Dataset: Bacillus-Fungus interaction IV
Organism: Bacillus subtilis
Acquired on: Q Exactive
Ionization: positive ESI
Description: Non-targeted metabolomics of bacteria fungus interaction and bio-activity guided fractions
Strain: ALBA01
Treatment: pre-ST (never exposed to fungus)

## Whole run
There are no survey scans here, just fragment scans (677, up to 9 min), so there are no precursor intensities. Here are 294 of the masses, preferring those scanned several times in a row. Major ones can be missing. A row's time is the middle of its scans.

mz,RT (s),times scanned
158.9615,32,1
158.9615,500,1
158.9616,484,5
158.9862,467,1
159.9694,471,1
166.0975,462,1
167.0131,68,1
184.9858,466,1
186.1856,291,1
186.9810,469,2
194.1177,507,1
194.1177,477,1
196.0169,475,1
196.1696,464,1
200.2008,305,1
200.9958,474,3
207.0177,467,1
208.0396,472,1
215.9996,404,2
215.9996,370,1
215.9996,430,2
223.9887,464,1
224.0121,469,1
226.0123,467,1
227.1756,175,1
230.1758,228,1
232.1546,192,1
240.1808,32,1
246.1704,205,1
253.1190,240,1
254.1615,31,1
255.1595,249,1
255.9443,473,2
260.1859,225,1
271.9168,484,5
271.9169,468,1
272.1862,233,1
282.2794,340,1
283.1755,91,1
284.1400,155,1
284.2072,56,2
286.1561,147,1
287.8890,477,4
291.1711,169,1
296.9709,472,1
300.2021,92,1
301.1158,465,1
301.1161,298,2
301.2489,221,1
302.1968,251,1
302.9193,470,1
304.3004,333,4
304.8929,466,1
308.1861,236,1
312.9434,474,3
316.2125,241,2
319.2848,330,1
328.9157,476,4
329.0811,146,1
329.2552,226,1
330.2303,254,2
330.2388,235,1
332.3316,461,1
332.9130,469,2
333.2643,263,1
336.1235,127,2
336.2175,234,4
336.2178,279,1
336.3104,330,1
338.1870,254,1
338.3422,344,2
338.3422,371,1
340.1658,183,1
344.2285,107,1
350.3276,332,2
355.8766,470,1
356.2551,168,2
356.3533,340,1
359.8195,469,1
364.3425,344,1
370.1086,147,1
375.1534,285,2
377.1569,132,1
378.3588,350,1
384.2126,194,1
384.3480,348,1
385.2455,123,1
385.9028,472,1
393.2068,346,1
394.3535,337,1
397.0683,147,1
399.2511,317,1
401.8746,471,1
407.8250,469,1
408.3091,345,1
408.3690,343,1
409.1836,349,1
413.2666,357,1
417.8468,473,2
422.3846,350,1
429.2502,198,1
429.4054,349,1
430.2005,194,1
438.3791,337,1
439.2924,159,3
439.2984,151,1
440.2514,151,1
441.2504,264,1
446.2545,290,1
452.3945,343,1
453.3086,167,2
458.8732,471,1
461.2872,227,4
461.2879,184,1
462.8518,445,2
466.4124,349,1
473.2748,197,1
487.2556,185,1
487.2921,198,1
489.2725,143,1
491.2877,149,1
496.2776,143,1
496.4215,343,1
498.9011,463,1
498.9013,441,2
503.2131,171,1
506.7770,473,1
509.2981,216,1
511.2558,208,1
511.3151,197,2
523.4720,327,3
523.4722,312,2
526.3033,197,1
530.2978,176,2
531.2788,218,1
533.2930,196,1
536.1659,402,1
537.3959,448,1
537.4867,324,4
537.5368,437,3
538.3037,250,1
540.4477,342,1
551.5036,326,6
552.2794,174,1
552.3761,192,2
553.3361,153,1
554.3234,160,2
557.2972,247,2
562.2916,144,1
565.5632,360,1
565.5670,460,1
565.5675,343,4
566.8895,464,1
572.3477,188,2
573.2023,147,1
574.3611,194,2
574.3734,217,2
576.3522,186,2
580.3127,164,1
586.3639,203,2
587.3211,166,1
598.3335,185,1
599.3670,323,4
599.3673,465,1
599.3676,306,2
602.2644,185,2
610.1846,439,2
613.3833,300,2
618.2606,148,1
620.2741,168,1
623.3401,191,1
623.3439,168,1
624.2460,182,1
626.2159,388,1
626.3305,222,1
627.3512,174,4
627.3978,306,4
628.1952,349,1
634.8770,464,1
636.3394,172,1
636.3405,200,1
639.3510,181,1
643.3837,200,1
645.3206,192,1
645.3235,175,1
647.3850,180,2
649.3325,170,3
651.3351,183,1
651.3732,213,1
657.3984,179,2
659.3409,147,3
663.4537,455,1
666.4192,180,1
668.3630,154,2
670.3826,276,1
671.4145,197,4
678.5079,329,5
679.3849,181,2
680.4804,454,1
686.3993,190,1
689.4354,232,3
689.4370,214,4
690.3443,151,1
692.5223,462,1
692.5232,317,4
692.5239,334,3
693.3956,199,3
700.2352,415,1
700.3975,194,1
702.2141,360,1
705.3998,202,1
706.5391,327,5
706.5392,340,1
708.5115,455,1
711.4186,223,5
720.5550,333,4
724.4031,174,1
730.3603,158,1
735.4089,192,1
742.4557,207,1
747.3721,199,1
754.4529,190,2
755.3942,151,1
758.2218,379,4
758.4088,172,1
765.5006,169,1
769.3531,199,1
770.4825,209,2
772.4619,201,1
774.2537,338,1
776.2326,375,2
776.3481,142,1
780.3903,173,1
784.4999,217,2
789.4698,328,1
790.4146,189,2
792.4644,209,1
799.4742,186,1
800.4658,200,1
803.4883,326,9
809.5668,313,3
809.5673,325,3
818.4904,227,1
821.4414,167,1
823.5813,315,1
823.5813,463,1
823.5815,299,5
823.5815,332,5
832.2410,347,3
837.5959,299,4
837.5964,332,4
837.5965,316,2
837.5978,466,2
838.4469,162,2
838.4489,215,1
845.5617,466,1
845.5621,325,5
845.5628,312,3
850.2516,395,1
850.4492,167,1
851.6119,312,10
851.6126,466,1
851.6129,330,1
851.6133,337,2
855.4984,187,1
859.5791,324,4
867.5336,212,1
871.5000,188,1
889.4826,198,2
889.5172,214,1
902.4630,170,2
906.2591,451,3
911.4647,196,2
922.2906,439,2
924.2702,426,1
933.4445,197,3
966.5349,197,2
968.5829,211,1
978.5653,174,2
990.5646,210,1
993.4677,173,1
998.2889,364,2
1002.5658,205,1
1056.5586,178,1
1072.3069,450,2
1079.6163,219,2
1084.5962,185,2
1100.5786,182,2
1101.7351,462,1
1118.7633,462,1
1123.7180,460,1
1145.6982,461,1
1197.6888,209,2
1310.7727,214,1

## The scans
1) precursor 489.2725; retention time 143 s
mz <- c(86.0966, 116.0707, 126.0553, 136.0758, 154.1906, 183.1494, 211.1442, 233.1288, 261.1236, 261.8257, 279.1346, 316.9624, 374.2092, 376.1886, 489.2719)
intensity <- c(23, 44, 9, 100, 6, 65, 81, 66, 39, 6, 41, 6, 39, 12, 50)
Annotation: Tentatively CC(C)CC(N)C(=O)N1CCCC1C(=O)NC(Cc1ccc(O)cc1)C(=O)N1CCCC1C(=O)O or a related isomer (C25H36N4O6, [M+H]+). Likely class: Polypeptides.
Assigned peaks: 489.2719 C25H37N4O6+ (precursor) | 376.1886 C21H28O6+• | 374.2092 C22H30O5+• | 279.1346 C14H19N2O4+ | 261.1236 C14H17N2O3+ | 233.1288 C13H17N2O2+ | 211.1442 C11H19N2O2+ | 183.1494 C10H19N2O+ | 136.0758 C8H10NO+ | 126.0553 C6H8NO2+ | 116.0707 C5H10NO2+ | 86.0966 C5H12N+
Chance of each structure for C25H36N4O6 [M+H]+: CC(C)CC(N)C(=O)N1CCCC1C(=O)NC(Cc1ccc(O)cc1)C(=O)N1CCCC1C(=O)O, p=34% | CCC(C)C(N)C(=O)N1CCCC1C(=O)NC(Cc1ccc(O)cc1)C(=O)N1CCCC1C(=O)O (in silico), p=6% | none of these, p=60%

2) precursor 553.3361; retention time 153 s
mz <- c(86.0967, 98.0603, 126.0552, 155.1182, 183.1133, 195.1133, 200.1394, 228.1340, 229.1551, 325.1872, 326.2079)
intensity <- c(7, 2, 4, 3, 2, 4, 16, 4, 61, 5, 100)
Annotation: Tentatively CCC(C)C(NC(=O)C(N)CC(N)=O)C(=O)N1CCCC1C(=O)N1CCCC1C(=O)NC(CC(C)C)C(=O)O or a related isomer (C26H44N6O7, [M+H]+). Likely class: Polypeptides.
Assigned peaks: 326.2079 C16H28N3O4+ | 325.1872 C15H25N4O4+ | 229.1551 C11H21N2O3+ | 228.1340 C10H18N3O3+ | 200.1394 C9H18N3O2+ | 126.0552 C6H8NO2+ | 86.0967 C5H12N+

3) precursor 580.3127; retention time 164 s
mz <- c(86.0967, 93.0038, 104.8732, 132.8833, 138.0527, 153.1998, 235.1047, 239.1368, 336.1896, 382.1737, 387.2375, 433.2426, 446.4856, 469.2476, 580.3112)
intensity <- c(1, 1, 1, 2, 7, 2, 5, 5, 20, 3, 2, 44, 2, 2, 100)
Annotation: Likely CC(C)C(N)C(=O)NC(C(=O)N1CCCC1C(=O)N1CCCC1C(=O)NC(Cc1ccccc1)C(=O)O)C(C)C or a close isomer (C29H43N5O6, [M+Na]+). Likely class: Polypeptides.
Assigned peaks: 580.3112 C29H43N5NaO6+ (precursor) | 433.2426 C20H34N4NaO5+ (C9H9NO lost) | 387.2375 C19H32N4NaO3+ (C10H11NO3 lost) | 336.1896 C15H27N3NaO4+ | 239.1368 C10H20N2NaO3+ | 138.0527 C5H9NNaO2+

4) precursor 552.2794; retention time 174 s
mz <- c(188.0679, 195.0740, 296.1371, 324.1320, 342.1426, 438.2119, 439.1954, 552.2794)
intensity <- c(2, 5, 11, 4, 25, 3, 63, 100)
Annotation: Tentatively CC(C)CC(NC(=O)C1CCCN1C(=O)C(Cc1ccccc1)NC(=O)C1CCCN1C(=O)CN)C(=O)O or a related isomer (C27H39N5O6, [M+Na]+). Likely class: Polypeptides.
Assigned peaks: 552.2794 C27H39N5NaO6+ (precursor) | 439.1954 C21H28N4NaO5+ (C6H11NO lost) | 438.2119 C21H29N5NaO4+ (C6H10O2 lost) | 342.1426 C16H21N3NaO4+ | 324.1320 C16H19N3NaO3+ | 296.1371 C15H19N3NaO2+ | 195.0740 C7H12N2NaO3+

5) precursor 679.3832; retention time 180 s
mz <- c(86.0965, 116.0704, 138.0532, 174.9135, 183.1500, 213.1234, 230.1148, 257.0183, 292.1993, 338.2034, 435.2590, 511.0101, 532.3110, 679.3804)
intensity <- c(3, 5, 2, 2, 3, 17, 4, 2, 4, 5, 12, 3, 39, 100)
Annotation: Likely CC(C)C(N)C(=O)NC(C(=O)NC(C(=O)N1CCCC1C(=O)N1CCCC1C(=O)NC(Cc1ccccc1)C(=O)O)C(C)C)C(C)C or a close isomer (C34H52N6O7, [M+Na]+). Likely class: Polypeptides.
Assigned peaks: 679.3804 C34H52N6NaO7+ (precursor) | 532.3110 C25H43N5NaO6+ (C9H9NO lost) | 435.2590 C20H36N4NaO5+ | 338.2034 C12H28N5O6+ | 292.1993 C14H27N3NaO2+ | 213.1234 C10H17N2O3+ | 183.1500 C10H19N2O+ | 138.0532 C5H9NNaO2+ | 116.0704 C5H10NO2+ | 86.0965 C5H12N+

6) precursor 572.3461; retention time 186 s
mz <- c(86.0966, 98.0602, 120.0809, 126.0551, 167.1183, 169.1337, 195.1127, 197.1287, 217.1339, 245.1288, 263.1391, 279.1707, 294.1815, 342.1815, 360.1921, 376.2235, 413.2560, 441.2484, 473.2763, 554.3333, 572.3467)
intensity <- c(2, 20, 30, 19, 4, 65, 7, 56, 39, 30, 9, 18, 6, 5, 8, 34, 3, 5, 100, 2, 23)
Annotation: Tentatively CC(C)CC(NC(=O)C(Cc1ccccc1)NC(=O)C1CCCN1C(=O)C1CCCN1C(=O)C(N)C(C)C)C(=O)O or a related isomer (C30H45N5O6, [M+H]+). Likely class: Polypeptides.
Assigned peaks: 572.3467 C30H46N5O6+ (precursor) | 473.2763 C25H37N4O5+ (C5H9NO lost) | 376.2235 C20H30N3O4+ (C10H16N2O2 lost) | 360.1921 C19H26N3O4+ | 342.1815 C19H24N3O3+ | 294.1815 C15H24N3O3+ | 279.1707 C15H23N2O3+ | 263.1391 C14H19N2O3+ | 245.1288 C14H17N2O2+ | 217.1339 C13H17N2O+ | 197.1287 C10H17N2O2+ | 195.1127 C10H15N2O2+ | 169.1337 C9H17N2O+ | 126.0551 C6H8NO2+ | 120.0809 C8H10N+ | 98.0602 C5H8NO+

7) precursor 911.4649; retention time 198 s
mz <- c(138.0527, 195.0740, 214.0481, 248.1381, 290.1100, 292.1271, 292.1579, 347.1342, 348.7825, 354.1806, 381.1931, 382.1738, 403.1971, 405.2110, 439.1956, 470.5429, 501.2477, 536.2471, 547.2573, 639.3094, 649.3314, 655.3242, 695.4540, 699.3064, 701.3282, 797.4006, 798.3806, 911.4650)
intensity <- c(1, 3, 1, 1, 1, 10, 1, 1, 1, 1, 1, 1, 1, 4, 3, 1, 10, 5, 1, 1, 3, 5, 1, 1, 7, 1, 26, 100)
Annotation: Tentatively CCC(C)C(NC(=O)C1CCCN1C(=O)CNC(=O)C1CCCN1C(=O)C(Cc1ccccc1)NC(=O)C1CCCN1C(=O)C(Cc1ccc(O)cc1)NC(=O)C(N)C(C)C)C(=O)O or a related isomer (C46H64N8O10, [M+Na]+). Likely class: Carboxylic acids and derivatives.
Assigned peaks: 911.4650 C46H64N8NaO10+ (precursor) | 292.1271 C12H19N3NaO4+

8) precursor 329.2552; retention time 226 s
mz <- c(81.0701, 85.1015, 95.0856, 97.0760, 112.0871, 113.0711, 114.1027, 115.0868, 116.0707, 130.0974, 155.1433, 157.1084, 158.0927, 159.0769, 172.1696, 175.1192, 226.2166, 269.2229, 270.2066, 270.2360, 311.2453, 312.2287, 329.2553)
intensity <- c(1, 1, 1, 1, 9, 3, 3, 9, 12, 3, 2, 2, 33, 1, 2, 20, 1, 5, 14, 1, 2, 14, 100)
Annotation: Level 2: C10:0 N-Acyl Arginine | C16H32N4O3 | [M+H]+ | CCCCCCCCCC(=O)NC(CCCN=C(N)N)C(=O)O.
Assigned peaks: 329.2553 C16H33N4O3+ (precursor) | 312.2287 C16H30N3O3+ (NH3 lost) | 311.2453 C16H31N4O2+ (H2O lost) | 270.2066 C15H28NO3+ (*CCCC(NC(=O)CCCCCCCCC)C(=O)O) | 269.2229 C15H29N2O2+ (CH4N2O lost) | 226.2166 C14H28NO+ (C2H5N3O2 lost) | 175.1192 C6H15N4O2+ (*NC(CCCN=C(N)N)C(=O)O) | 172.1696 C10H22NO+ (*NC(=O)CCCCCCCCC) | 158.0927 C6H12N3O2+ (*C(CCCN=C(N)N)C(=O)O) | 157.1084 C6H13N4O+ (C10H20O2 lost) | 155.1433 C10H19O+ (*C(=O)CCCCCCCCC) | 130.0974 C5H12N3O+ (C11H21NO2 lost) | 116.0707 C5H10NO2+ | 115.0868 C5H11N2O+ | 114.1027 C5H12N3+ | 113.0711 C5H9N2O+ | 112.0871 C5H10N3+ | 97.0760 C5H9N2+ | 95.0856 C7H11+ | 85.1015 C6H13+ (*CCCCCC) | 81.0701 C6H9+

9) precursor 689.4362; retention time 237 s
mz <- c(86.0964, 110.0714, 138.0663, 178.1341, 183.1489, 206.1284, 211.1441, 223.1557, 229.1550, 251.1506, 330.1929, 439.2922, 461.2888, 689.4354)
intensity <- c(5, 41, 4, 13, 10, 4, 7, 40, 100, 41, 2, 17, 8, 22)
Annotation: Tentatively CC(C)CC(NC(=O)C1CCCN1C(=O)C(CC(C)C)NC(=O)C1CCCN1C(=O)C(CC(C)C)NC(=O)C(N)Cc1cnc[nH]1)C(=O)O or a related isomer (C34H56N8O7, [M+H]+).
Assigned peaks: 689.4354 C34H57N8O7+ (precursor) | 251.1506 C12H19N4O2+ | 229.1550 C11H21N2O3+ | 223.1557 C11H19N4O+ | 211.1441 C11H19N2O2+ | 206.1284 C11H16N3O+ | 183.1489 C10H19N2O+ | 178.1341 C10H16N3+ | 138.0663 C6H8N3O+ | 110.0714 C5H8N3+ | 86.0964 C5H12N+
Chance of each structure for C34H56N8O7 [M+H]+: CC(C)CC(NC(=O)C1CCCN1C(=O)C(CC(C)C)NC(=O)C1CCCN1C(=O)C(CC(C)C)NC(=O)C(N)Cc1cnc[nH]1)C(=O)O, p=19% | CC(C)CC(N)C(=O)NC(Cc1cnc[nH]1)C(=O)NC(CC(C)C)C(=O)N1CCCC1C(=O)NC(CC(C)C)C(=O)N1CCCC1C(=O)O, p=4% | none of these, p=77%

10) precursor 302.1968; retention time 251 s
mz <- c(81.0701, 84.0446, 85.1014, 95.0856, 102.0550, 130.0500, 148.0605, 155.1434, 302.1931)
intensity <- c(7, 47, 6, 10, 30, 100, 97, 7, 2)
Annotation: Neutral formula C15H27NO5 ([M+H]+); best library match Glu-C10:0, SMILES CCCCCCCCCC(=O)NC(CCC(=O)O)C(=O)O.
Assigned peaks: 302.1931 C15H28NO5+ (precursor) | 155.1434 C10H19O+ (*C(=O)CCCCCCCCC) | 148.0605 C5H10NO4+ (*NC(CCC(=O)O)C(=O)O) | 130.0500 C5H8NO3+ (C10H20O2 lost) | 102.0550 C4H8NO2+ | 95.0856 C7H11+ | 85.1014 C6H13+ (*CCCCCC) | 84.0446 C4H6NO+ | 81.0701 C6H9+

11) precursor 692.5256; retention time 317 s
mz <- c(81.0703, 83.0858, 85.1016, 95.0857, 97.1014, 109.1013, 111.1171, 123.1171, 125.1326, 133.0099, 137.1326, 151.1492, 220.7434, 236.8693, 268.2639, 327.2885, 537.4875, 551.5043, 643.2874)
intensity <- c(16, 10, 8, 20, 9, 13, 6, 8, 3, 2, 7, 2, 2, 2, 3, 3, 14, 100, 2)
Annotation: PE 32:0, C37H74NO8P, [M+H]+; phosphatidylethanolamine by its class-specific fragments.
Assigned peaks: 551.5043 C35H67O4+ (C2H8NO4P lost) | 537.4875 C34H65O4+ (C3H10NO4P lost) | 137.1326 C10H17+ | 123.1171 C9H15+ | 111.1171 C8H15+ | 109.1013 C8H13+ | 97.1014 C7H13+ | 95.0857 C7H11+ | 85.1016 C6H13+ | 83.0858 C6H11+ | 81.0703 C6H9+

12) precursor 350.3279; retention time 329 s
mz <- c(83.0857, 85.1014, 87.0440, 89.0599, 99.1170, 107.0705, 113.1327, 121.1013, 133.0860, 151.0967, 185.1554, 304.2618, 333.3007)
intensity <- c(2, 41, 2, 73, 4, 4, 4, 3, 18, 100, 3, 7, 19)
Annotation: Tentatively 2-[2-(2-tridecoxyethoxy)ethoxy]ethanol, CCCCCCCCCCCCCOCCOCCOCCO or a related isomer (C19H40O4, [M+NH4]+). Likely class: Organooxygen compounds.
Assigned peaks: 333.3007 C19H41O4+ (NH3 lost) | 151.0967 C6H15O4+ (C13H29N lost) | 113.1327 C8H17+ | 99.1170 C7H15+ | 85.1014 C6H13+

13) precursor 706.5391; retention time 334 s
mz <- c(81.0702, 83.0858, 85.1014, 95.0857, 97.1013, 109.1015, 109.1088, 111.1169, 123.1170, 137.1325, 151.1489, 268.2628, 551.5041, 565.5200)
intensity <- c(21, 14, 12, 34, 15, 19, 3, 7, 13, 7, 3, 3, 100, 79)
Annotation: [M+H]+ of PE 33:0, C38H76NO8P (rule-based lipid annotation).
Assigned peaks: 565.5200 C36H69O4+ (C2H8NO4P lost) | 551.5041 C35H67O4+ (C3H10NO4P lost) | 137.1325 C10H17+ | 123.1170 C9H15+ | 111.1169 C8H15+ | 109.1015 C8H13+ | 97.1013 C7H13+ | 95.0857 C7H11+ | 85.1014 C6H13+ | 83.0858 C6H11+ | 81.0702 C6H9+

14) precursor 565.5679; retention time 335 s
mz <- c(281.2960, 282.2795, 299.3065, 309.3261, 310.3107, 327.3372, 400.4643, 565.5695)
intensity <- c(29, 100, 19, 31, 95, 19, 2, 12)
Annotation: Tentatively N-[2-(hexadecanoylamino)ethyl]octadecanamide, CCCCCCCCCCCCCCCCCC(=O)NCCNC(=O)CCCCCCCCCCCCCCC or a related isomer (C36H72N2O2, [M+H]+). Likely class: Fatty Acyls.
Assigned peaks: 565.5695 C36H73N2O2+ (precursor) | 327.3372 C20H43N2O+ | 310.3107 C20H40NO+ | 309.3261 C20H41N2+ | 299.3065 C18H39N2O+ | 282.2795 C18H36NO+ | 281.2960 C18H37N2+
Chance of each structure for C36H72N2O2 [M+H]+: N-[2-(hexadecanoylamino)ethyl]octadecanamide, CCCCCCCCCCCCCCCCCC(=O)NCCNC(=O)CCCCCCCCCCCCCCC, p=43% | none of these, p=57%

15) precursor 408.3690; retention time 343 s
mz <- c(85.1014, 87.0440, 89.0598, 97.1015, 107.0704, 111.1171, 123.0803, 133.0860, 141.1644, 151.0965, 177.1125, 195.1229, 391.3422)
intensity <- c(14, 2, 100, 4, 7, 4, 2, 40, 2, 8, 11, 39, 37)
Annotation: Tentatively 2-[2-[2-(2-tetradecoxyethoxy)ethoxy]ethoxy]ethanol, CCCCCCCCCCCCCCOCCOCCOCCOCCO or a related isomer (C22H46O5, [M+NH4]+). Likely class: Organooxygen compounds.
Assigned peaks: 391.3422 C22H47O5+ (NH3 lost) | 195.1229 C8H19O5+ | 151.0965 C6H15O4+ | 107.0704 C4H11O3+ | 85.1014 C6H13+

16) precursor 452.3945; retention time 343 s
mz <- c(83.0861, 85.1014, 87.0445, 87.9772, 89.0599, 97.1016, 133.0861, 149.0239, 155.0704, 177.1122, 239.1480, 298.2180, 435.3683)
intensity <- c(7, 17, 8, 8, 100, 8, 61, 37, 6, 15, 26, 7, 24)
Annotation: Tentatively CCCCCCCCCCCCCCOCCOCCOCCOCCOCCO or a related isomer (C24H50O6, [M+NH4]+). Likely class: Organooxygen compounds.
Assigned peaks: 435.3683 C24H51O6+ (NH3 lost) | 155.0704 C8H11O3+ | 97.1016 C7H13+ | 87.0445 C4H7O2+ | 85.1014 C6H13+ | 83.0861 C6H11+

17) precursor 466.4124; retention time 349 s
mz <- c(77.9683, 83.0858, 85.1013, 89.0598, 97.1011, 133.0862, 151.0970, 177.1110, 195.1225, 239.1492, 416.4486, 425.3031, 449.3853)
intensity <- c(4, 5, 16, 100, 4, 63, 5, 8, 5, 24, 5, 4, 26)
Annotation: Tentatively CCCCCCCCCCCCCCCOCCOCCOCCOCCOCCO or a related isomer (C25H52O6, [M+NH4]+). Likely class: Organooxygen compounds.
Assigned peaks: 449.3853 C25H53O6+ (NH3 lost) | 239.1492 C10H23O6+ | 195.1225 C8H19O5+ | 151.0970 C6H15O4+ | 97.1011 C7H13+ | 85.1013 C6H13+ | 83.0858 C6H11+

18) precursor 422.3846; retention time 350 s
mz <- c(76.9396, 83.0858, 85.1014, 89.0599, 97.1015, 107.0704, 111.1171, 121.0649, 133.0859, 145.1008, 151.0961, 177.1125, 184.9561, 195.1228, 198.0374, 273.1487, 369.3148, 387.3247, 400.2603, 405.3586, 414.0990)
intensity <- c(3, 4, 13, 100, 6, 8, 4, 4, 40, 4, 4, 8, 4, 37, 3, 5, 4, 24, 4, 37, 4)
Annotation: Tentatively 2-[2-[2-(2-pentadecoxyethoxy)ethoxy]ethoxy]ethanol, CCCCCCCCCCCCCCCOCCOCCOCCOCCO or a related isomer (C23H48O5, [M+NH4]+). Likely class: Organooxygen compounds.
Assigned peaks: 405.3586 C23H49O5+ (NH3 lost) | 195.1228 C8H19O5+ | 111.1171 C8H15+ | 107.0704 C4H11O3+ | 97.1015 C7H13+ | 85.1014 C6H13+

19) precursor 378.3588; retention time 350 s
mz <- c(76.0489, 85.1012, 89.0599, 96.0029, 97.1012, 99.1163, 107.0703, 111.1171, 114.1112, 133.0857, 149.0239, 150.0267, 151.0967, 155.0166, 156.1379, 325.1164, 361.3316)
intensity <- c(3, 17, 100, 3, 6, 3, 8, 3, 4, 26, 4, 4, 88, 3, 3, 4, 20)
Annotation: Tentatively 2-[2-(2-pentadecoxyethoxy)ethoxy]ethanol, CCCCCCCCCCCCCCCOCCOCCOCCO or a related isomer (C21H44O4, [M+NH4]+). Likely class: Organooxygen compounds.
Assigned peaks: 361.3316 C21H45O4+ (NH3 lost) | 151.0967 C6H15O4+ | 107.0703 C4H11O3+ | 97.1012 C7H13+ | 85.1012 C6H13+

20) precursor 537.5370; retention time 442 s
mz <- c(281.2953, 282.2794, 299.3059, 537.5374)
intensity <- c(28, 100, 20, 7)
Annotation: Likely N-[2-(hexadecanoylamino)ethyl]hexadecanamide, CCCCCCCCCCCCCCCC(=O)NCCNC(=O)CCCCCCCCCCCCCCC or a close isomer (C34H68N2O2, [M+H]+). Likely class: Fatty Acyls.
Assigned peaks: 537.5374 C34H69N2O2+ (precursor) | 299.3059 C18H39N2O+ | 282.2794 C18H36NO+ | 281.2953 C18H37N2+

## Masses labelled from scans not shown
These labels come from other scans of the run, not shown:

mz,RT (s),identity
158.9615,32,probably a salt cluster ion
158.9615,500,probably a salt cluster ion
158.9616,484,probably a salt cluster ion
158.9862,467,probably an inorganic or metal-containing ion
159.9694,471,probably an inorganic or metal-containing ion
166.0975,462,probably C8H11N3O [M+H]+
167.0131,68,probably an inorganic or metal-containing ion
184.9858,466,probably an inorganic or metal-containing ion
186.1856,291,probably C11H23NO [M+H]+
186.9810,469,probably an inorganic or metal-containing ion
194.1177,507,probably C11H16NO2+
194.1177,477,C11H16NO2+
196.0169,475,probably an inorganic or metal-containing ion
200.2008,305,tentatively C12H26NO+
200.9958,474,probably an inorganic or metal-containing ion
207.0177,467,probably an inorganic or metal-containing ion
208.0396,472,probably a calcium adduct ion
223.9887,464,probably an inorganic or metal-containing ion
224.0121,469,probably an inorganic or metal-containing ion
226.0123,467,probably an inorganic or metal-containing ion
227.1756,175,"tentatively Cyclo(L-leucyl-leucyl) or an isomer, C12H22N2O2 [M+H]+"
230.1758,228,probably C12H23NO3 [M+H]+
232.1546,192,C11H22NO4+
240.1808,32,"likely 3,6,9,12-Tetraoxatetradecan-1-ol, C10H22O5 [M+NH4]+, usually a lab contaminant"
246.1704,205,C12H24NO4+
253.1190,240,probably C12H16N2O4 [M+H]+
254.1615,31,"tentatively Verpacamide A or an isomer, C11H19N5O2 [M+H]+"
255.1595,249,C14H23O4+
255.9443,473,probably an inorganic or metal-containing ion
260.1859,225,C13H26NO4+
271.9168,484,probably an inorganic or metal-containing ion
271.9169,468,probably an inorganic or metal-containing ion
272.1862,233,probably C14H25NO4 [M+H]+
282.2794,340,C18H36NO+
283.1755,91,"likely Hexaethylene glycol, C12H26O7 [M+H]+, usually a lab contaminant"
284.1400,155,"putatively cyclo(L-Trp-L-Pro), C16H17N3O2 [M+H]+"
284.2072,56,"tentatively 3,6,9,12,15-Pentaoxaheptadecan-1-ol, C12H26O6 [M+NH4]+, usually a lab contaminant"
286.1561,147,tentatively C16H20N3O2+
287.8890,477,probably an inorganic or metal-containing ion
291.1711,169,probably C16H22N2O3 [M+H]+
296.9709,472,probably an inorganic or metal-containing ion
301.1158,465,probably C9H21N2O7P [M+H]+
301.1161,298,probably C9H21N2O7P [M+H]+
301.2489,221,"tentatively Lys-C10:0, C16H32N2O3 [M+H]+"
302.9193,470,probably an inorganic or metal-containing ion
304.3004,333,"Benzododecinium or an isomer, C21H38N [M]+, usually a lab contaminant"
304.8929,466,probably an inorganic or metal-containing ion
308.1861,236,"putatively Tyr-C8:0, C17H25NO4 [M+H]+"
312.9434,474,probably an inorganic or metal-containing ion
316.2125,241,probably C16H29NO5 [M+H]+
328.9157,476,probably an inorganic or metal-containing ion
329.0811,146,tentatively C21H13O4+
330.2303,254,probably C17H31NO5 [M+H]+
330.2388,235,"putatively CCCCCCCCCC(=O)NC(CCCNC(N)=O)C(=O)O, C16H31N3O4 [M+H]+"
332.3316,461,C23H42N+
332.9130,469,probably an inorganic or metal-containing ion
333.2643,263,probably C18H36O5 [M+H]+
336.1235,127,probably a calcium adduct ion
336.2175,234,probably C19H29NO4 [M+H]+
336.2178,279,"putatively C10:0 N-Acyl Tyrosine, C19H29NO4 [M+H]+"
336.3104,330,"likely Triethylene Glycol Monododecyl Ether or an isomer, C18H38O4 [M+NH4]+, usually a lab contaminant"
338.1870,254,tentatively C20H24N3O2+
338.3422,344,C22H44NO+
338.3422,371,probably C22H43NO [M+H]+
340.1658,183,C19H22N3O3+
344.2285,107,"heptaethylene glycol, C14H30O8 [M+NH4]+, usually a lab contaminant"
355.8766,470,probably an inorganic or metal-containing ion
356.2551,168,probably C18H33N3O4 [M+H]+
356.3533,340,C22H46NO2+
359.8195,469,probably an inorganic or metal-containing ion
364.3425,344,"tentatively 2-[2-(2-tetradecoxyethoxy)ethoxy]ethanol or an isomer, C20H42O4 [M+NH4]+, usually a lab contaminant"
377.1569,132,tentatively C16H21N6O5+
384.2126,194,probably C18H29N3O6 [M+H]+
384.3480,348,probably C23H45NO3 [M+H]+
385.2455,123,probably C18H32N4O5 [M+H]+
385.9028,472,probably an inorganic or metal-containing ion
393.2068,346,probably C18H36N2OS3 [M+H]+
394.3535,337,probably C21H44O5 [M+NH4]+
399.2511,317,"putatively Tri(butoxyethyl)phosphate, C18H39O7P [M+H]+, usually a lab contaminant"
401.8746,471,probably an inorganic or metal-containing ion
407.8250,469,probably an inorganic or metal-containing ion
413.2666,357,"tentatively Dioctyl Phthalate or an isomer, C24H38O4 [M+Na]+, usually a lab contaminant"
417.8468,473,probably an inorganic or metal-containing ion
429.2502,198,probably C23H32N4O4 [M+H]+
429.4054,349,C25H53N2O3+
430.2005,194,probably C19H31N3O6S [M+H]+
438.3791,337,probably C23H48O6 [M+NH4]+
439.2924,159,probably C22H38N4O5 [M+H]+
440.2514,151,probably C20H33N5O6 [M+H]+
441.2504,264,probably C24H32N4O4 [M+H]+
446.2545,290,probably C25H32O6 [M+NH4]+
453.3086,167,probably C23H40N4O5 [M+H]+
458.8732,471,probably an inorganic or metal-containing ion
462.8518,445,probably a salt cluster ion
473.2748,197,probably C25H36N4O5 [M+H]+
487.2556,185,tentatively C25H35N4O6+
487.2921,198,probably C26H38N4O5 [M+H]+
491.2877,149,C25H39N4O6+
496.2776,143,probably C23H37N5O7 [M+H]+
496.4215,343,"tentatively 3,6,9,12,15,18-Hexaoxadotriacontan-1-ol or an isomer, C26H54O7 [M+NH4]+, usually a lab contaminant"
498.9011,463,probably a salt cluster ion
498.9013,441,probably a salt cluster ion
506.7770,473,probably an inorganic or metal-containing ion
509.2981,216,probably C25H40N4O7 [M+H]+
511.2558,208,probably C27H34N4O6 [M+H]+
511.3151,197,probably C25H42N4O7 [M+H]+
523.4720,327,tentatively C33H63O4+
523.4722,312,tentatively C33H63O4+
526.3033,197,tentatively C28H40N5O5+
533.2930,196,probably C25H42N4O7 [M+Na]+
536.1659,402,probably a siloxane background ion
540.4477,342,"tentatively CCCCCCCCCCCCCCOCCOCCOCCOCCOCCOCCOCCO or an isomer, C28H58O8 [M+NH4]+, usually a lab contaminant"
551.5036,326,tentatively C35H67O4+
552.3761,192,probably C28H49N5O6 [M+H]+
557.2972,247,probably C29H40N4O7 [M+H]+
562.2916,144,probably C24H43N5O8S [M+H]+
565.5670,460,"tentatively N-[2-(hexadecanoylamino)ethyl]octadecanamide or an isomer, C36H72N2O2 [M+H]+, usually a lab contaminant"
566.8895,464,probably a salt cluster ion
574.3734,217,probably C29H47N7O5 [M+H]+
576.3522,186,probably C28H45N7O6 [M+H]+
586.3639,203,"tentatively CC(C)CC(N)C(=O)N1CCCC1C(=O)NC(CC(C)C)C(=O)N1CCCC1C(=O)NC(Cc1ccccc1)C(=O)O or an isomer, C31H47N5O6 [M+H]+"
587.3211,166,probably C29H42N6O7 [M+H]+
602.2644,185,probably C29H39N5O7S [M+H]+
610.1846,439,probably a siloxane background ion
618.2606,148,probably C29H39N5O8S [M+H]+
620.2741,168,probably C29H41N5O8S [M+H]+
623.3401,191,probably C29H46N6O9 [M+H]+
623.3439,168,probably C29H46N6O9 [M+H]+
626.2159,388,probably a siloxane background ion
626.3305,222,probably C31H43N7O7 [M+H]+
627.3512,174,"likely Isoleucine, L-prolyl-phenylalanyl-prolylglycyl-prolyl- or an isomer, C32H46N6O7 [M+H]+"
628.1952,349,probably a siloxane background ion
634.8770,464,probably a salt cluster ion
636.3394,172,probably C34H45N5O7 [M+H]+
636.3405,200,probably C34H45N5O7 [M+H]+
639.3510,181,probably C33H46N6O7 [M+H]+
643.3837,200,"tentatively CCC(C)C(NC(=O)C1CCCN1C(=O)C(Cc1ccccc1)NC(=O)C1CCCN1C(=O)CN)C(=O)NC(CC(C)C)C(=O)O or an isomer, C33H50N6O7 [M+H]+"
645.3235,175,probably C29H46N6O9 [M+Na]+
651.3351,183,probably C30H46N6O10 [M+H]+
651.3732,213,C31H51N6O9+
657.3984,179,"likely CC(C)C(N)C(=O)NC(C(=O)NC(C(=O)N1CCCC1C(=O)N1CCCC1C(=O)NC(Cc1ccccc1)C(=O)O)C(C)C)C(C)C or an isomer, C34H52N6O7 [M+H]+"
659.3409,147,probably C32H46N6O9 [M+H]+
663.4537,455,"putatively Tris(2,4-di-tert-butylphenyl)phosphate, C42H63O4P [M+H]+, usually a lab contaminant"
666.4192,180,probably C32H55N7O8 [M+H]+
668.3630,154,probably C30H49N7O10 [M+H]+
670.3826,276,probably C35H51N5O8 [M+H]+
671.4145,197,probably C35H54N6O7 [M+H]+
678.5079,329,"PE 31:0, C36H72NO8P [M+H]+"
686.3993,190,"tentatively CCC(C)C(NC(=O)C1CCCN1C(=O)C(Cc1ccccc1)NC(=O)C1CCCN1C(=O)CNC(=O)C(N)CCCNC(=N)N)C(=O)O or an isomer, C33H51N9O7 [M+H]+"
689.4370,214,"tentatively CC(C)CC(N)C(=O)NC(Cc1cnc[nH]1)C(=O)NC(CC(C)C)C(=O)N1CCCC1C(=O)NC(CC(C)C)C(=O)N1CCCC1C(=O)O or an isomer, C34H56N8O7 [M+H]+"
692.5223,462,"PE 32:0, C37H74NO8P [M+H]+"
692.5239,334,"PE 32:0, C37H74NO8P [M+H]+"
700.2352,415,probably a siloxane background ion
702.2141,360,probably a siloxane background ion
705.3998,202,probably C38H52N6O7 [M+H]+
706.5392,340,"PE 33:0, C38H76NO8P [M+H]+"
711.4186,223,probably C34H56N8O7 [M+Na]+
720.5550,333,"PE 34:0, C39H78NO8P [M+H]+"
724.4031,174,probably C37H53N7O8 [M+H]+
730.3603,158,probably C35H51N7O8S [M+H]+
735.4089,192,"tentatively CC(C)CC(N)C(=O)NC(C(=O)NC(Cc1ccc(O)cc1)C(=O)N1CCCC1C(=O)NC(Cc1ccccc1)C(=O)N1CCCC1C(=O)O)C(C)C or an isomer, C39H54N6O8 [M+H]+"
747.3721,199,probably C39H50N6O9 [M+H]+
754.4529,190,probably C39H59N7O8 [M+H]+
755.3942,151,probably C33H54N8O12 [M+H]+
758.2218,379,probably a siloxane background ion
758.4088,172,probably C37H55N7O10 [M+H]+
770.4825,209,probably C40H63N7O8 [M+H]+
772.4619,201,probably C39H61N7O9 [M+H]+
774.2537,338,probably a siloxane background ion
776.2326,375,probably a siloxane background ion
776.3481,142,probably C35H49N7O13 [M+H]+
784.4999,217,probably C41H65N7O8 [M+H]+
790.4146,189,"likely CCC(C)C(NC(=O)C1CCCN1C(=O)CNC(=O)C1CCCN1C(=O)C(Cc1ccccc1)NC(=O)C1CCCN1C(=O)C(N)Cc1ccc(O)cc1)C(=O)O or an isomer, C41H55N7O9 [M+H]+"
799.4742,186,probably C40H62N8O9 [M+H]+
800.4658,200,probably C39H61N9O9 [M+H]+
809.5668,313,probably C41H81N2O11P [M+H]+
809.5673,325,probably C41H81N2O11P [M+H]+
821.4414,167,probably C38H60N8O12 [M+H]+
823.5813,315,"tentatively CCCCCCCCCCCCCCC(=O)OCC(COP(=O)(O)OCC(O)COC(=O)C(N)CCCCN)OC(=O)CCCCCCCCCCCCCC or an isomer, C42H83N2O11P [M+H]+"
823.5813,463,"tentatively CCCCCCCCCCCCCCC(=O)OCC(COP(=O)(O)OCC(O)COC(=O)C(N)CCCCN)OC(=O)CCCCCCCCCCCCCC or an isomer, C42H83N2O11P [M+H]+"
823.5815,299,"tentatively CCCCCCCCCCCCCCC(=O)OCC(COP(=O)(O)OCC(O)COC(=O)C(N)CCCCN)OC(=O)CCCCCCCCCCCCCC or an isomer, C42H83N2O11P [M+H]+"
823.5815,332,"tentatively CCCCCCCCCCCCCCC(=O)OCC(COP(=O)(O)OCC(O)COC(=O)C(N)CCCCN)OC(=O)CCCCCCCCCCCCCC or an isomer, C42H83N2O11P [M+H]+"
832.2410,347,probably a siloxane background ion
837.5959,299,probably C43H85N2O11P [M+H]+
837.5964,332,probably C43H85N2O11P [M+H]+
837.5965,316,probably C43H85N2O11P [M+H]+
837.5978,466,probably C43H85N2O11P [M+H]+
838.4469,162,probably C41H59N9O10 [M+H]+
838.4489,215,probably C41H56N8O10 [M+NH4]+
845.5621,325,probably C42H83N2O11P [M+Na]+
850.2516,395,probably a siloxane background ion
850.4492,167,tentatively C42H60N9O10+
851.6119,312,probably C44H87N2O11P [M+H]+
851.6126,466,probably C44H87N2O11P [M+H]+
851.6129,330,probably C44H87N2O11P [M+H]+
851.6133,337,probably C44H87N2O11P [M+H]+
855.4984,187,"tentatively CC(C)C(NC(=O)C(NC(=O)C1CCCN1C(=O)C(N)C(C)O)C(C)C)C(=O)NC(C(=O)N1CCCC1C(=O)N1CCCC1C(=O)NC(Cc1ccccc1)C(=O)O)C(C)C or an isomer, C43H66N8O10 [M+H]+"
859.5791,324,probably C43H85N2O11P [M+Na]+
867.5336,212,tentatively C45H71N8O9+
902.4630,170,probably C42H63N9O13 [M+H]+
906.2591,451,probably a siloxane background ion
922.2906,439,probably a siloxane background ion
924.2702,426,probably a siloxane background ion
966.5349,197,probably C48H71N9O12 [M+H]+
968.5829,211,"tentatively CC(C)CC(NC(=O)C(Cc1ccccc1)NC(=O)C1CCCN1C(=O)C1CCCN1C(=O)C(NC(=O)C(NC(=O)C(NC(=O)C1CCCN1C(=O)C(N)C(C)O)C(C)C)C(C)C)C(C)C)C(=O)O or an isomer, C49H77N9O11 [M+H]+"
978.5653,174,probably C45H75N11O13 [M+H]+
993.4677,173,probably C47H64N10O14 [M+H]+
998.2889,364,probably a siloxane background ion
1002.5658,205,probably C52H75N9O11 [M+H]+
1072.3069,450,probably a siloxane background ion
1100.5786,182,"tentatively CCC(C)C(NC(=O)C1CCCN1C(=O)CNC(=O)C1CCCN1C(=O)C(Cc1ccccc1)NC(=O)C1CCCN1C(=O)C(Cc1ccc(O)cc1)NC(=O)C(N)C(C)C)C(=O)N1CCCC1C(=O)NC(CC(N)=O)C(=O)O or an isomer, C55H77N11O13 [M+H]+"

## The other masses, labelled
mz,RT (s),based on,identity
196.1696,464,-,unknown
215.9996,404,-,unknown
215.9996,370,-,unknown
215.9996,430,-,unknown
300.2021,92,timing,"probably [M+NH4]+ of the molecule that gives 283.1755 (likely Hexaethylene glycol), usually a lab contaminant"
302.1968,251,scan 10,"putatively Glu-C10:0, C15H27NO5 [M+H]+"
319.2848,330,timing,"probably [M+H]+ of the molecule that gives 336.3104 (likely Triethylene Glycol Monododecyl Ether or an isomer), usually a lab contaminant"
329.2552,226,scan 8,"putatively C10:0 N-Acyl Arginine, C16H32N4O3 [M+H]+"
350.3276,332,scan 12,"tentatively 2-[2-(2-tridecoxyethoxy)ethoxy]ethanol or an isomer, C19H40O4 [M+NH4]+, usually a lab contaminant"
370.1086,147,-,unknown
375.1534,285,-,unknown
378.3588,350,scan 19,"tentatively 2-[2-(2-pentadecoxyethoxy)ethoxy]ethanol or an isomer, C21H44O4 [M+NH4]+, usually a lab contaminant"
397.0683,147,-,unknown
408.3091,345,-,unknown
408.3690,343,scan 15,"tentatively 2-[2-[2-(2-tetradecoxyethoxy)ethoxy]ethoxy]ethanol or an isomer, C22H46O5 [M+NH4]+, usually a lab contaminant"
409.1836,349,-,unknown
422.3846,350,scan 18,"tentatively 2-[2-[2-(2-pentadecoxyethoxy)ethoxy]ethoxy]ethanol or an isomer, C23H48O5 [M+NH4]+, usually a lab contaminant"
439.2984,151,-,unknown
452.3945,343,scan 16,"tentatively CCCCCCCCCCCCCCOCCOCCOCCOCCOCCO or an isomer, C24H50O6 [M+NH4]+, usually a lab contaminant"
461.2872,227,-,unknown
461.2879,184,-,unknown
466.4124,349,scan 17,"tentatively CCCCCCCCCCCCCCCOCCOCCOCCOCCOCCO or an isomer, C25H52O6 [M+NH4]+, usually a lab contaminant"
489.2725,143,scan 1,"tentatively CC(C)CC(N)C(=O)N1CCCC1C(=O)NC(Cc1ccc(O)cc1)C(=O)N1CCCC1C(=O)O or an isomer, C25H36N4O6 [M+H]+"
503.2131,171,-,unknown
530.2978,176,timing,probably [M+H]+ of the molecule that gives 552.2794 (C27H39N5O6)
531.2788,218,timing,probably [M+Na]+ of the molecule that gives 509.2981 (C25H40N4O7)
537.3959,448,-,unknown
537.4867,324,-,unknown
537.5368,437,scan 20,"likely N-[2-(hexadecanoylamino)ethyl]hexadecanamide or an isomer, C34H68N2O2 [M+H]+, usually a lab contaminant"
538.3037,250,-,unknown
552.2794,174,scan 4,"tentatively CC(C)CC(NC(=O)C1CCCN1C(=O)C(Cc1ccccc1)NC(=O)C1CCCN1C(=O)CN)C(=O)O or an isomer, C27H39N5O6 [M+Na]+"
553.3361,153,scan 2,"tentatively CCC(C)C(NC(=O)C(N)CC(N)=O)C(=O)N1CCCC1C(=O)N1CCCC1C(=O)NC(CC(C)C)C(=O)O or an isomer, C26H44N6O7 [M+H]+"
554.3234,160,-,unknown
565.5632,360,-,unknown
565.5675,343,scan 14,"tentatively N-[2-(hexadecanoylamino)ethyl]octadecanamide or an isomer, C36H72N2O2 [M+H]+, usually a lab contaminant"
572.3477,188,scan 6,"tentatively CC(C)CC(NC(=O)C(Cc1ccccc1)NC(=O)C1CCCN1C(=O)C1CCCN1C(=O)C(N)C(C)C)C(=O)O or an isomer, C30H45N5O6 [M+H]+"
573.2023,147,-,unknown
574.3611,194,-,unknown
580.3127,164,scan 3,"likely CC(C)C(N)C(=O)NC(C(=O)N1CCCC1C(=O)N1CCCC1C(=O)NC(Cc1ccccc1)C(=O)O)C(C)C or an isomer, C29H43N5O6 [M+Na]+"
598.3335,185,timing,probably [M+Na]+ of the molecule that gives 576.3522 (C28H45N7O6)
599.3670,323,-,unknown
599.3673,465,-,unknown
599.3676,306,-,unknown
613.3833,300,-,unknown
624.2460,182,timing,probably [M+Na]+ of the molecule that gives 602.2644 (C29H39N5O7S)
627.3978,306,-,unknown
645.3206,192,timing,probably [M+Na]+ of the molecule that gives 623.3401 (C29H46N6O9)
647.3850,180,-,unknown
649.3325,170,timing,probably [M+Na]+ of the molecule that gives 627.3512 (C32H46N6O7)
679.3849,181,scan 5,"likely CC(C)C(N)C(=O)NC(C(=O)NC(C(=O)N1CCCC1C(=O)N1CCCC1C(=O)NC(Cc1ccccc1)C(=O)O)C(C)C)C(C)C or an isomer, C34H52N6O7 [M+Na]+"
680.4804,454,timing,"probably [M+NH4]+ of the molecule that gives 663.4537 (putatively Tris(2,4-di-tert-butylphenyl)phosphate), usually a lab contaminant"
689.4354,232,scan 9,"tentatively CC(C)CC(NC(=O)C1CCCN1C(=O)C(CC(C)C)NC(=O)C1CCCN1C(=O)C(CC(C)C)NC(=O)C(N)Cc1cnc[nH]1)C(=O)O or an isomer, C34H56N8O7 [M+H]+"
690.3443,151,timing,probably [M+Na]+ of the molecule that gives 668.3630 (C30H49N7O10)
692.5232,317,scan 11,"PE 32:0, C37H74NO8P [M+H]+"
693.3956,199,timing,probably [M+Na]+ of the molecule that gives 671.4145 (C35H54N6O7)
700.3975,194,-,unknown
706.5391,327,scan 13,"PE 33:0, C38H76NO8P [M+H]+"
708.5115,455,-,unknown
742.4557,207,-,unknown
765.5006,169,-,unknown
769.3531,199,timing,probably [M+Na]+ of the molecule that gives 747.3721 (C39H50N6O9)
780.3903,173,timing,probably [M+Na]+ of the molecule that gives 758.4088 (C37H55N7O10)
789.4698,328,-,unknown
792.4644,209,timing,probably [M+Na]+ of the molecule that gives 770.4825 (C40H63N7O8)
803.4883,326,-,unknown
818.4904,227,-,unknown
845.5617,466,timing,probably [M+Na]+ of the molecule that gives 823.5813 (C42H83N2O11P)
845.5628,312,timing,probably [M+Na]+ of the molecule that gives 823.5813 (C42H83N2O11P)
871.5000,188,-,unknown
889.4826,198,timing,probably [M+H]+ of the molecule that gives 911.4647 (C46H64N8O10)
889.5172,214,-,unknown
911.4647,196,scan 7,"tentatively CCC(C)C(NC(=O)C1CCCN1C(=O)CNC(=O)C1CCCN1C(=O)C(Cc1ccccc1)NC(=O)C1CCCN1C(=O)C(Cc1ccc(O)cc1)NC(=O)C(N)C(C)C)C(=O)O or an isomer, C46H64N8O10 [M+Na]+"
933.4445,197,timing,probably [M+2Na-H]+ of the molecule that gives 911.4647 (C46H64N8O10)
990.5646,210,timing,probably [M+Na]+ of the molecule that gives 968.5829 (C49H77N9O11)
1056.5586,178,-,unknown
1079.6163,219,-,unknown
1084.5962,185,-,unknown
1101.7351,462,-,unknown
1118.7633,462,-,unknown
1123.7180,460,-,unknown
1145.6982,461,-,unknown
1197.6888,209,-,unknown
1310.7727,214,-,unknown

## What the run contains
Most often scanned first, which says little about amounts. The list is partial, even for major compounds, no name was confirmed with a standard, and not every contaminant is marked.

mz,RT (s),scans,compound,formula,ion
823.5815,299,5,tentatively CCCCCCCCCCCCCCC(=O)OCC(COP(=O)(O)OCC(O)COC(=O)C(N)CCCCN)OC(=O)CCCCCCCCCCCCCC or an isomer,C42H83N2O11P,[M+H]+
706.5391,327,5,PE 33:0,C38H76NO8P,[M+H]+
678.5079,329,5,PE 31:0,C36H72NO8P,[M+H]+
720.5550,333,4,PE 34:0,C39H78NO8P,[M+H]+
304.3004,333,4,"Benzododecinium or an isomer, usually a lab contaminant",C21H38N,[M]+
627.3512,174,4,"likely Isoleucine, L-prolyl-phenylalanyl-prolylglycyl-prolyl- or an isomer",C32H46N6O7,[M+H]+
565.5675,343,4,"tentatively N-[2-(hexadecanoylamino)ethyl]octadecanamide or an isomer, usually a lab contaminant",C36H72N2O2,[M+H]+
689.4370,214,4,tentatively CC(C)CC(N)C(=O)NC(Cc1cnc[nH]1)C(=O)NC(CC(C)C)C(=O)N1CCCC1C(=O)NC(CC(C)C)C(=O)N1CCCC1C(=O)O or an isomer,C34H56N8O7,[M+H]+
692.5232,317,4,PE 32:0,C37H74NO8P,[M+H]+
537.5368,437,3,"likely N-[2-(hexadecanoylamino)ethyl]hexadecanamide or an isomer, usually a lab contaminant",C34H68N2O2,[M+H]+
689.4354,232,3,tentatively CC(C)CC(NC(=O)C1CCCN1C(=O)C(CC(C)C)NC(=O)C1CCCN1C(=O)C(CC(C)C)NC(=O)C(N)Cc1cnc[nH]1)C(=O)O or an isomer,C34H56N8O7,[M+H]+
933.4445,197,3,tentatively CCC(C)C(NC(=O)C1CCCN1C(=O)CNC(=O)C1CCCN1C(=O)C(Cc1ccccc1)NC(=O)C1CCCN1C(=O)C(Cc1ccc(O)cc1)NC(=O)C(N)C(C)C)C(=O)O or an isomer,C46H64N8O10,probably [M+2Na-H]+
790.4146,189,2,likely CCC(C)C(NC(=O)C1CCCN1C(=O)CNC(=O)C1CCCN1C(=O)C(Cc1ccccc1)NC(=O)C1CCCN1C(=O)C(N)Cc1ccc(O)cc1)C(=O)O or an isomer,C41H55N7O9,[M+H]+
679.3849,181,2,likely CC(C)C(N)C(=O)NC(C(=O)NC(C(=O)N1CCCC1C(=O)N1CCCC1C(=O)NC(Cc1ccccc1)C(=O)O)C(C)C)C(C)C or an isomer,C34H52N6O7,[M+Na]+
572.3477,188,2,tentatively CC(C)CC(NC(=O)C(Cc1ccccc1)NC(=O)C1CCCN1C(=O)C1CCCN1C(=O)C(N)C(C)C)C(=O)O or an isomer,C30H45N5O6,[M+H]+
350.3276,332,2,"tentatively 2-[2-(2-tridecoxyethoxy)ethoxy]ethanol or an isomer, usually a lab contaminant",C19H40O4,[M+NH4]+
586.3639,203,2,tentatively CC(C)CC(N)C(=O)N1CCCC1C(=O)NC(CC(C)C)C(=O)N1CCCC1C(=O)NC(Cc1ccccc1)C(=O)O or an isomer,C31H47N5O6,[M+H]+
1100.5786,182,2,tentatively CCC(C)C(NC(=O)C1CCCN1C(=O)CNC(=O)C1CCCN1C(=O)C(Cc1ccccc1)NC(=O)C1CCCN1C(=O)C(Cc1ccc(O)cc1)NC(=O)C(N)C(C)C)C(=O)N1CCCC1C(=O)NC(CC(N)=O)C(=O)O or an isomer,C55H77N11O13,[M+H]+
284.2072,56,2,"tentatively 3,6,9,12,15-Pentaoxaheptadecan-1-ol, usually a lab contaminant",C12H26O6,[M+NH4]+
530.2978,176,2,tentatively CC(C)CC(NC(=O)C1CCCN1C(=O)C(Cc1ccccc1)NC(=O)C1CCCN1C(=O)CN)C(=O)O or an isomer,C27H39N5O6,probably [M+H]+
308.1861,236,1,putatively Tyr-C8:0,C17H25NO4,[M+H]+
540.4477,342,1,"tentatively CCCCCCCCCCCCCCOCCOCCOCCOCCOCCOCCOCCO or an isomer, usually a lab contaminant",C28H58O8,[M+NH4]+
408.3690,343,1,"tentatively 2-[2-[2-(2-tetradecoxyethoxy)ethoxy]ethoxy]ethanol or an isomer, usually a lab contaminant",C22H46O5,[M+NH4]+
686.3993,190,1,tentatively CCC(C)C(NC(=O)C1CCCN1C(=O)C(Cc1ccccc1)NC(=O)C1CCCN1C(=O)CNC(=O)C(N)CCCNC(=N)N)C(=O)O or an isomer,C33H51N9O7,[M+H]+
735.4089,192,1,tentatively CC(C)CC(N)C(=O)NC(C(=O)NC(Cc1ccc(O)cc1)C(=O)N1CCCC1C(=O)NC(Cc1ccccc1)C(=O)N1CCCC1C(=O)O)C(C)C or an isomer,C39H54N6O8,[M+H]+
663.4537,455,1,"putatively Tris(2,4-di-tert-butylphenyl)phosphate, usually a lab contaminant",C42H63O4P,[M+H]+
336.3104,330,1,"likely Triethylene Glycol Monododecyl Ether or an isomer, usually a lab contaminant",C18H38O4,[M+NH4]+
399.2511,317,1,"putatively Tri(butoxyethyl)phosphate, usually a lab contaminant",C18H39O7P,[M+H]+
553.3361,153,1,tentatively CCC(C)C(NC(=O)C(N)CC(N)=O)C(=O)N1CCCC1C(=O)N1CCCC1C(=O)NC(CC(C)C)C(=O)O or an isomer,C26H44N6O7,[M+H]+
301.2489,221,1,tentatively Lys-C10:0,C16H32N2O3,[M+H]+
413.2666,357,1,"tentatively Dioctyl Phthalate or an isomer, usually a lab contaminant",C24H38O4,[M+Na]+
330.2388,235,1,putatively CCCCCCCCCC(=O)NC(CCCNC(N)=O)C(=O)O,C16H31N3O4,[M+H]+
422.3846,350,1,"tentatively 2-[2-[2-(2-pentadecoxyethoxy)ethoxy]ethoxy]ethanol or an isomer, usually a lab contaminant",C23H48O5,[M+NH4]+
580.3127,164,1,likely CC(C)C(N)C(=O)NC(C(=O)N1CCCC1C(=O)N1CCCC1C(=O)NC(Cc1ccccc1)C(=O)O)C(C)C or an isomer,C29H43N5O6,[M+Na]+
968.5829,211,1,tentatively CC(C)CC(NC(=O)C(Cc1ccccc1)NC(=O)C1CCCN1C(=O)C1CCCN1C(=O)C(NC(=O)C(NC(=O)C(NC(=O)C1CCCN1C(=O)C(N)C(C)O)C(C)C)C(C)C)C(C)C)C(=O)O or an isomer,C49H77N9O11,[M+H]+
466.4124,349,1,"tentatively CCCCCCCCCCCCCCCOCCOCCOCCOCCOCCO or an isomer, usually a lab contaminant",C25H52O6,[M+NH4]+
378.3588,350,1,"tentatively 2-[2-(2-pentadecoxyethoxy)ethoxy]ethanol or an isomer, usually a lab contaminant",C21H44O4,[M+NH4]+
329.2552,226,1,putatively C10:0 N-Acyl Arginine,C16H32N4O3,[M+H]+
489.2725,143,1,tentatively CC(C)CC(N)C(=O)N1CCCC1C(=O)NC(Cc1ccc(O)cc1)C(=O)N1CCCC1C(=O)O or an isomer,C25H36N4O6,[M+H]+
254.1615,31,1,tentatively Verpacamide A or an isomer,C11H19N5O2,[M+H]+
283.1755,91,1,"likely Hexaethylene glycol, usually a lab contaminant",C12H26O7,[M+H]+
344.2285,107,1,"heptaethylene glycol, usually a lab contaminant",C14H30O8,[M+NH4]+
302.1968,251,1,putatively Glu-C10:0,C15H27NO5,[M+H]+
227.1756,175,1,tentatively Cyclo(L-leucyl-leucyl) or an isomer,C12H22N2O2,[M+H]+
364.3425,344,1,"tentatively 2-[2-(2-tetradecoxyethoxy)ethoxy]ethanol or an isomer, usually a lab contaminant",C20H42O4,[M+NH4]+
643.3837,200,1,tentatively CCC(C)C(NC(=O)C1CCCN1C(=O)C(Cc1ccccc1)NC(=O)C1CCCN1C(=O)CN)C(=O)NC(CC(C)C)C(=O)O or an isomer,C33H50N6O7,[M+H]+
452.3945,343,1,"tentatively CCCCCCCCCCCCCCOCCOCCOCCOCCOCCO or an isomer, usually a lab contaminant",C24H50O6,[M+NH4]+
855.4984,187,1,tentatively CC(C)C(NC(=O)C(NC(=O)C1CCCN1C(=O)C(N)C(C)O)C(C)C)C(=O)NC(C(=O)N1CCCC1C(=O)N1CCCC1C(=O)NC(Cc1ccccc1)C(=O)O)C(C)C or an isomer,C43H66N8O10,[M+H]+
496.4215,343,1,"tentatively 3,6,9,12,15,18-Hexaoxadotriacontan-1-ol or an isomer, usually a lab contaminant",C26H54O7,[M+NH4]+
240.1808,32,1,"likely 3,6,9,12-Tetraoxatetradecan-1-ol, usually a lab contaminant",C10H22O5,[M+NH4]+
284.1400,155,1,putatively cyclo(L-Trp-L-Pro),C16H17N3O2,[M+H]+
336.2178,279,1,putatively C10:0 N-Acyl Tyrosine,C19H29NO4,[M+H]+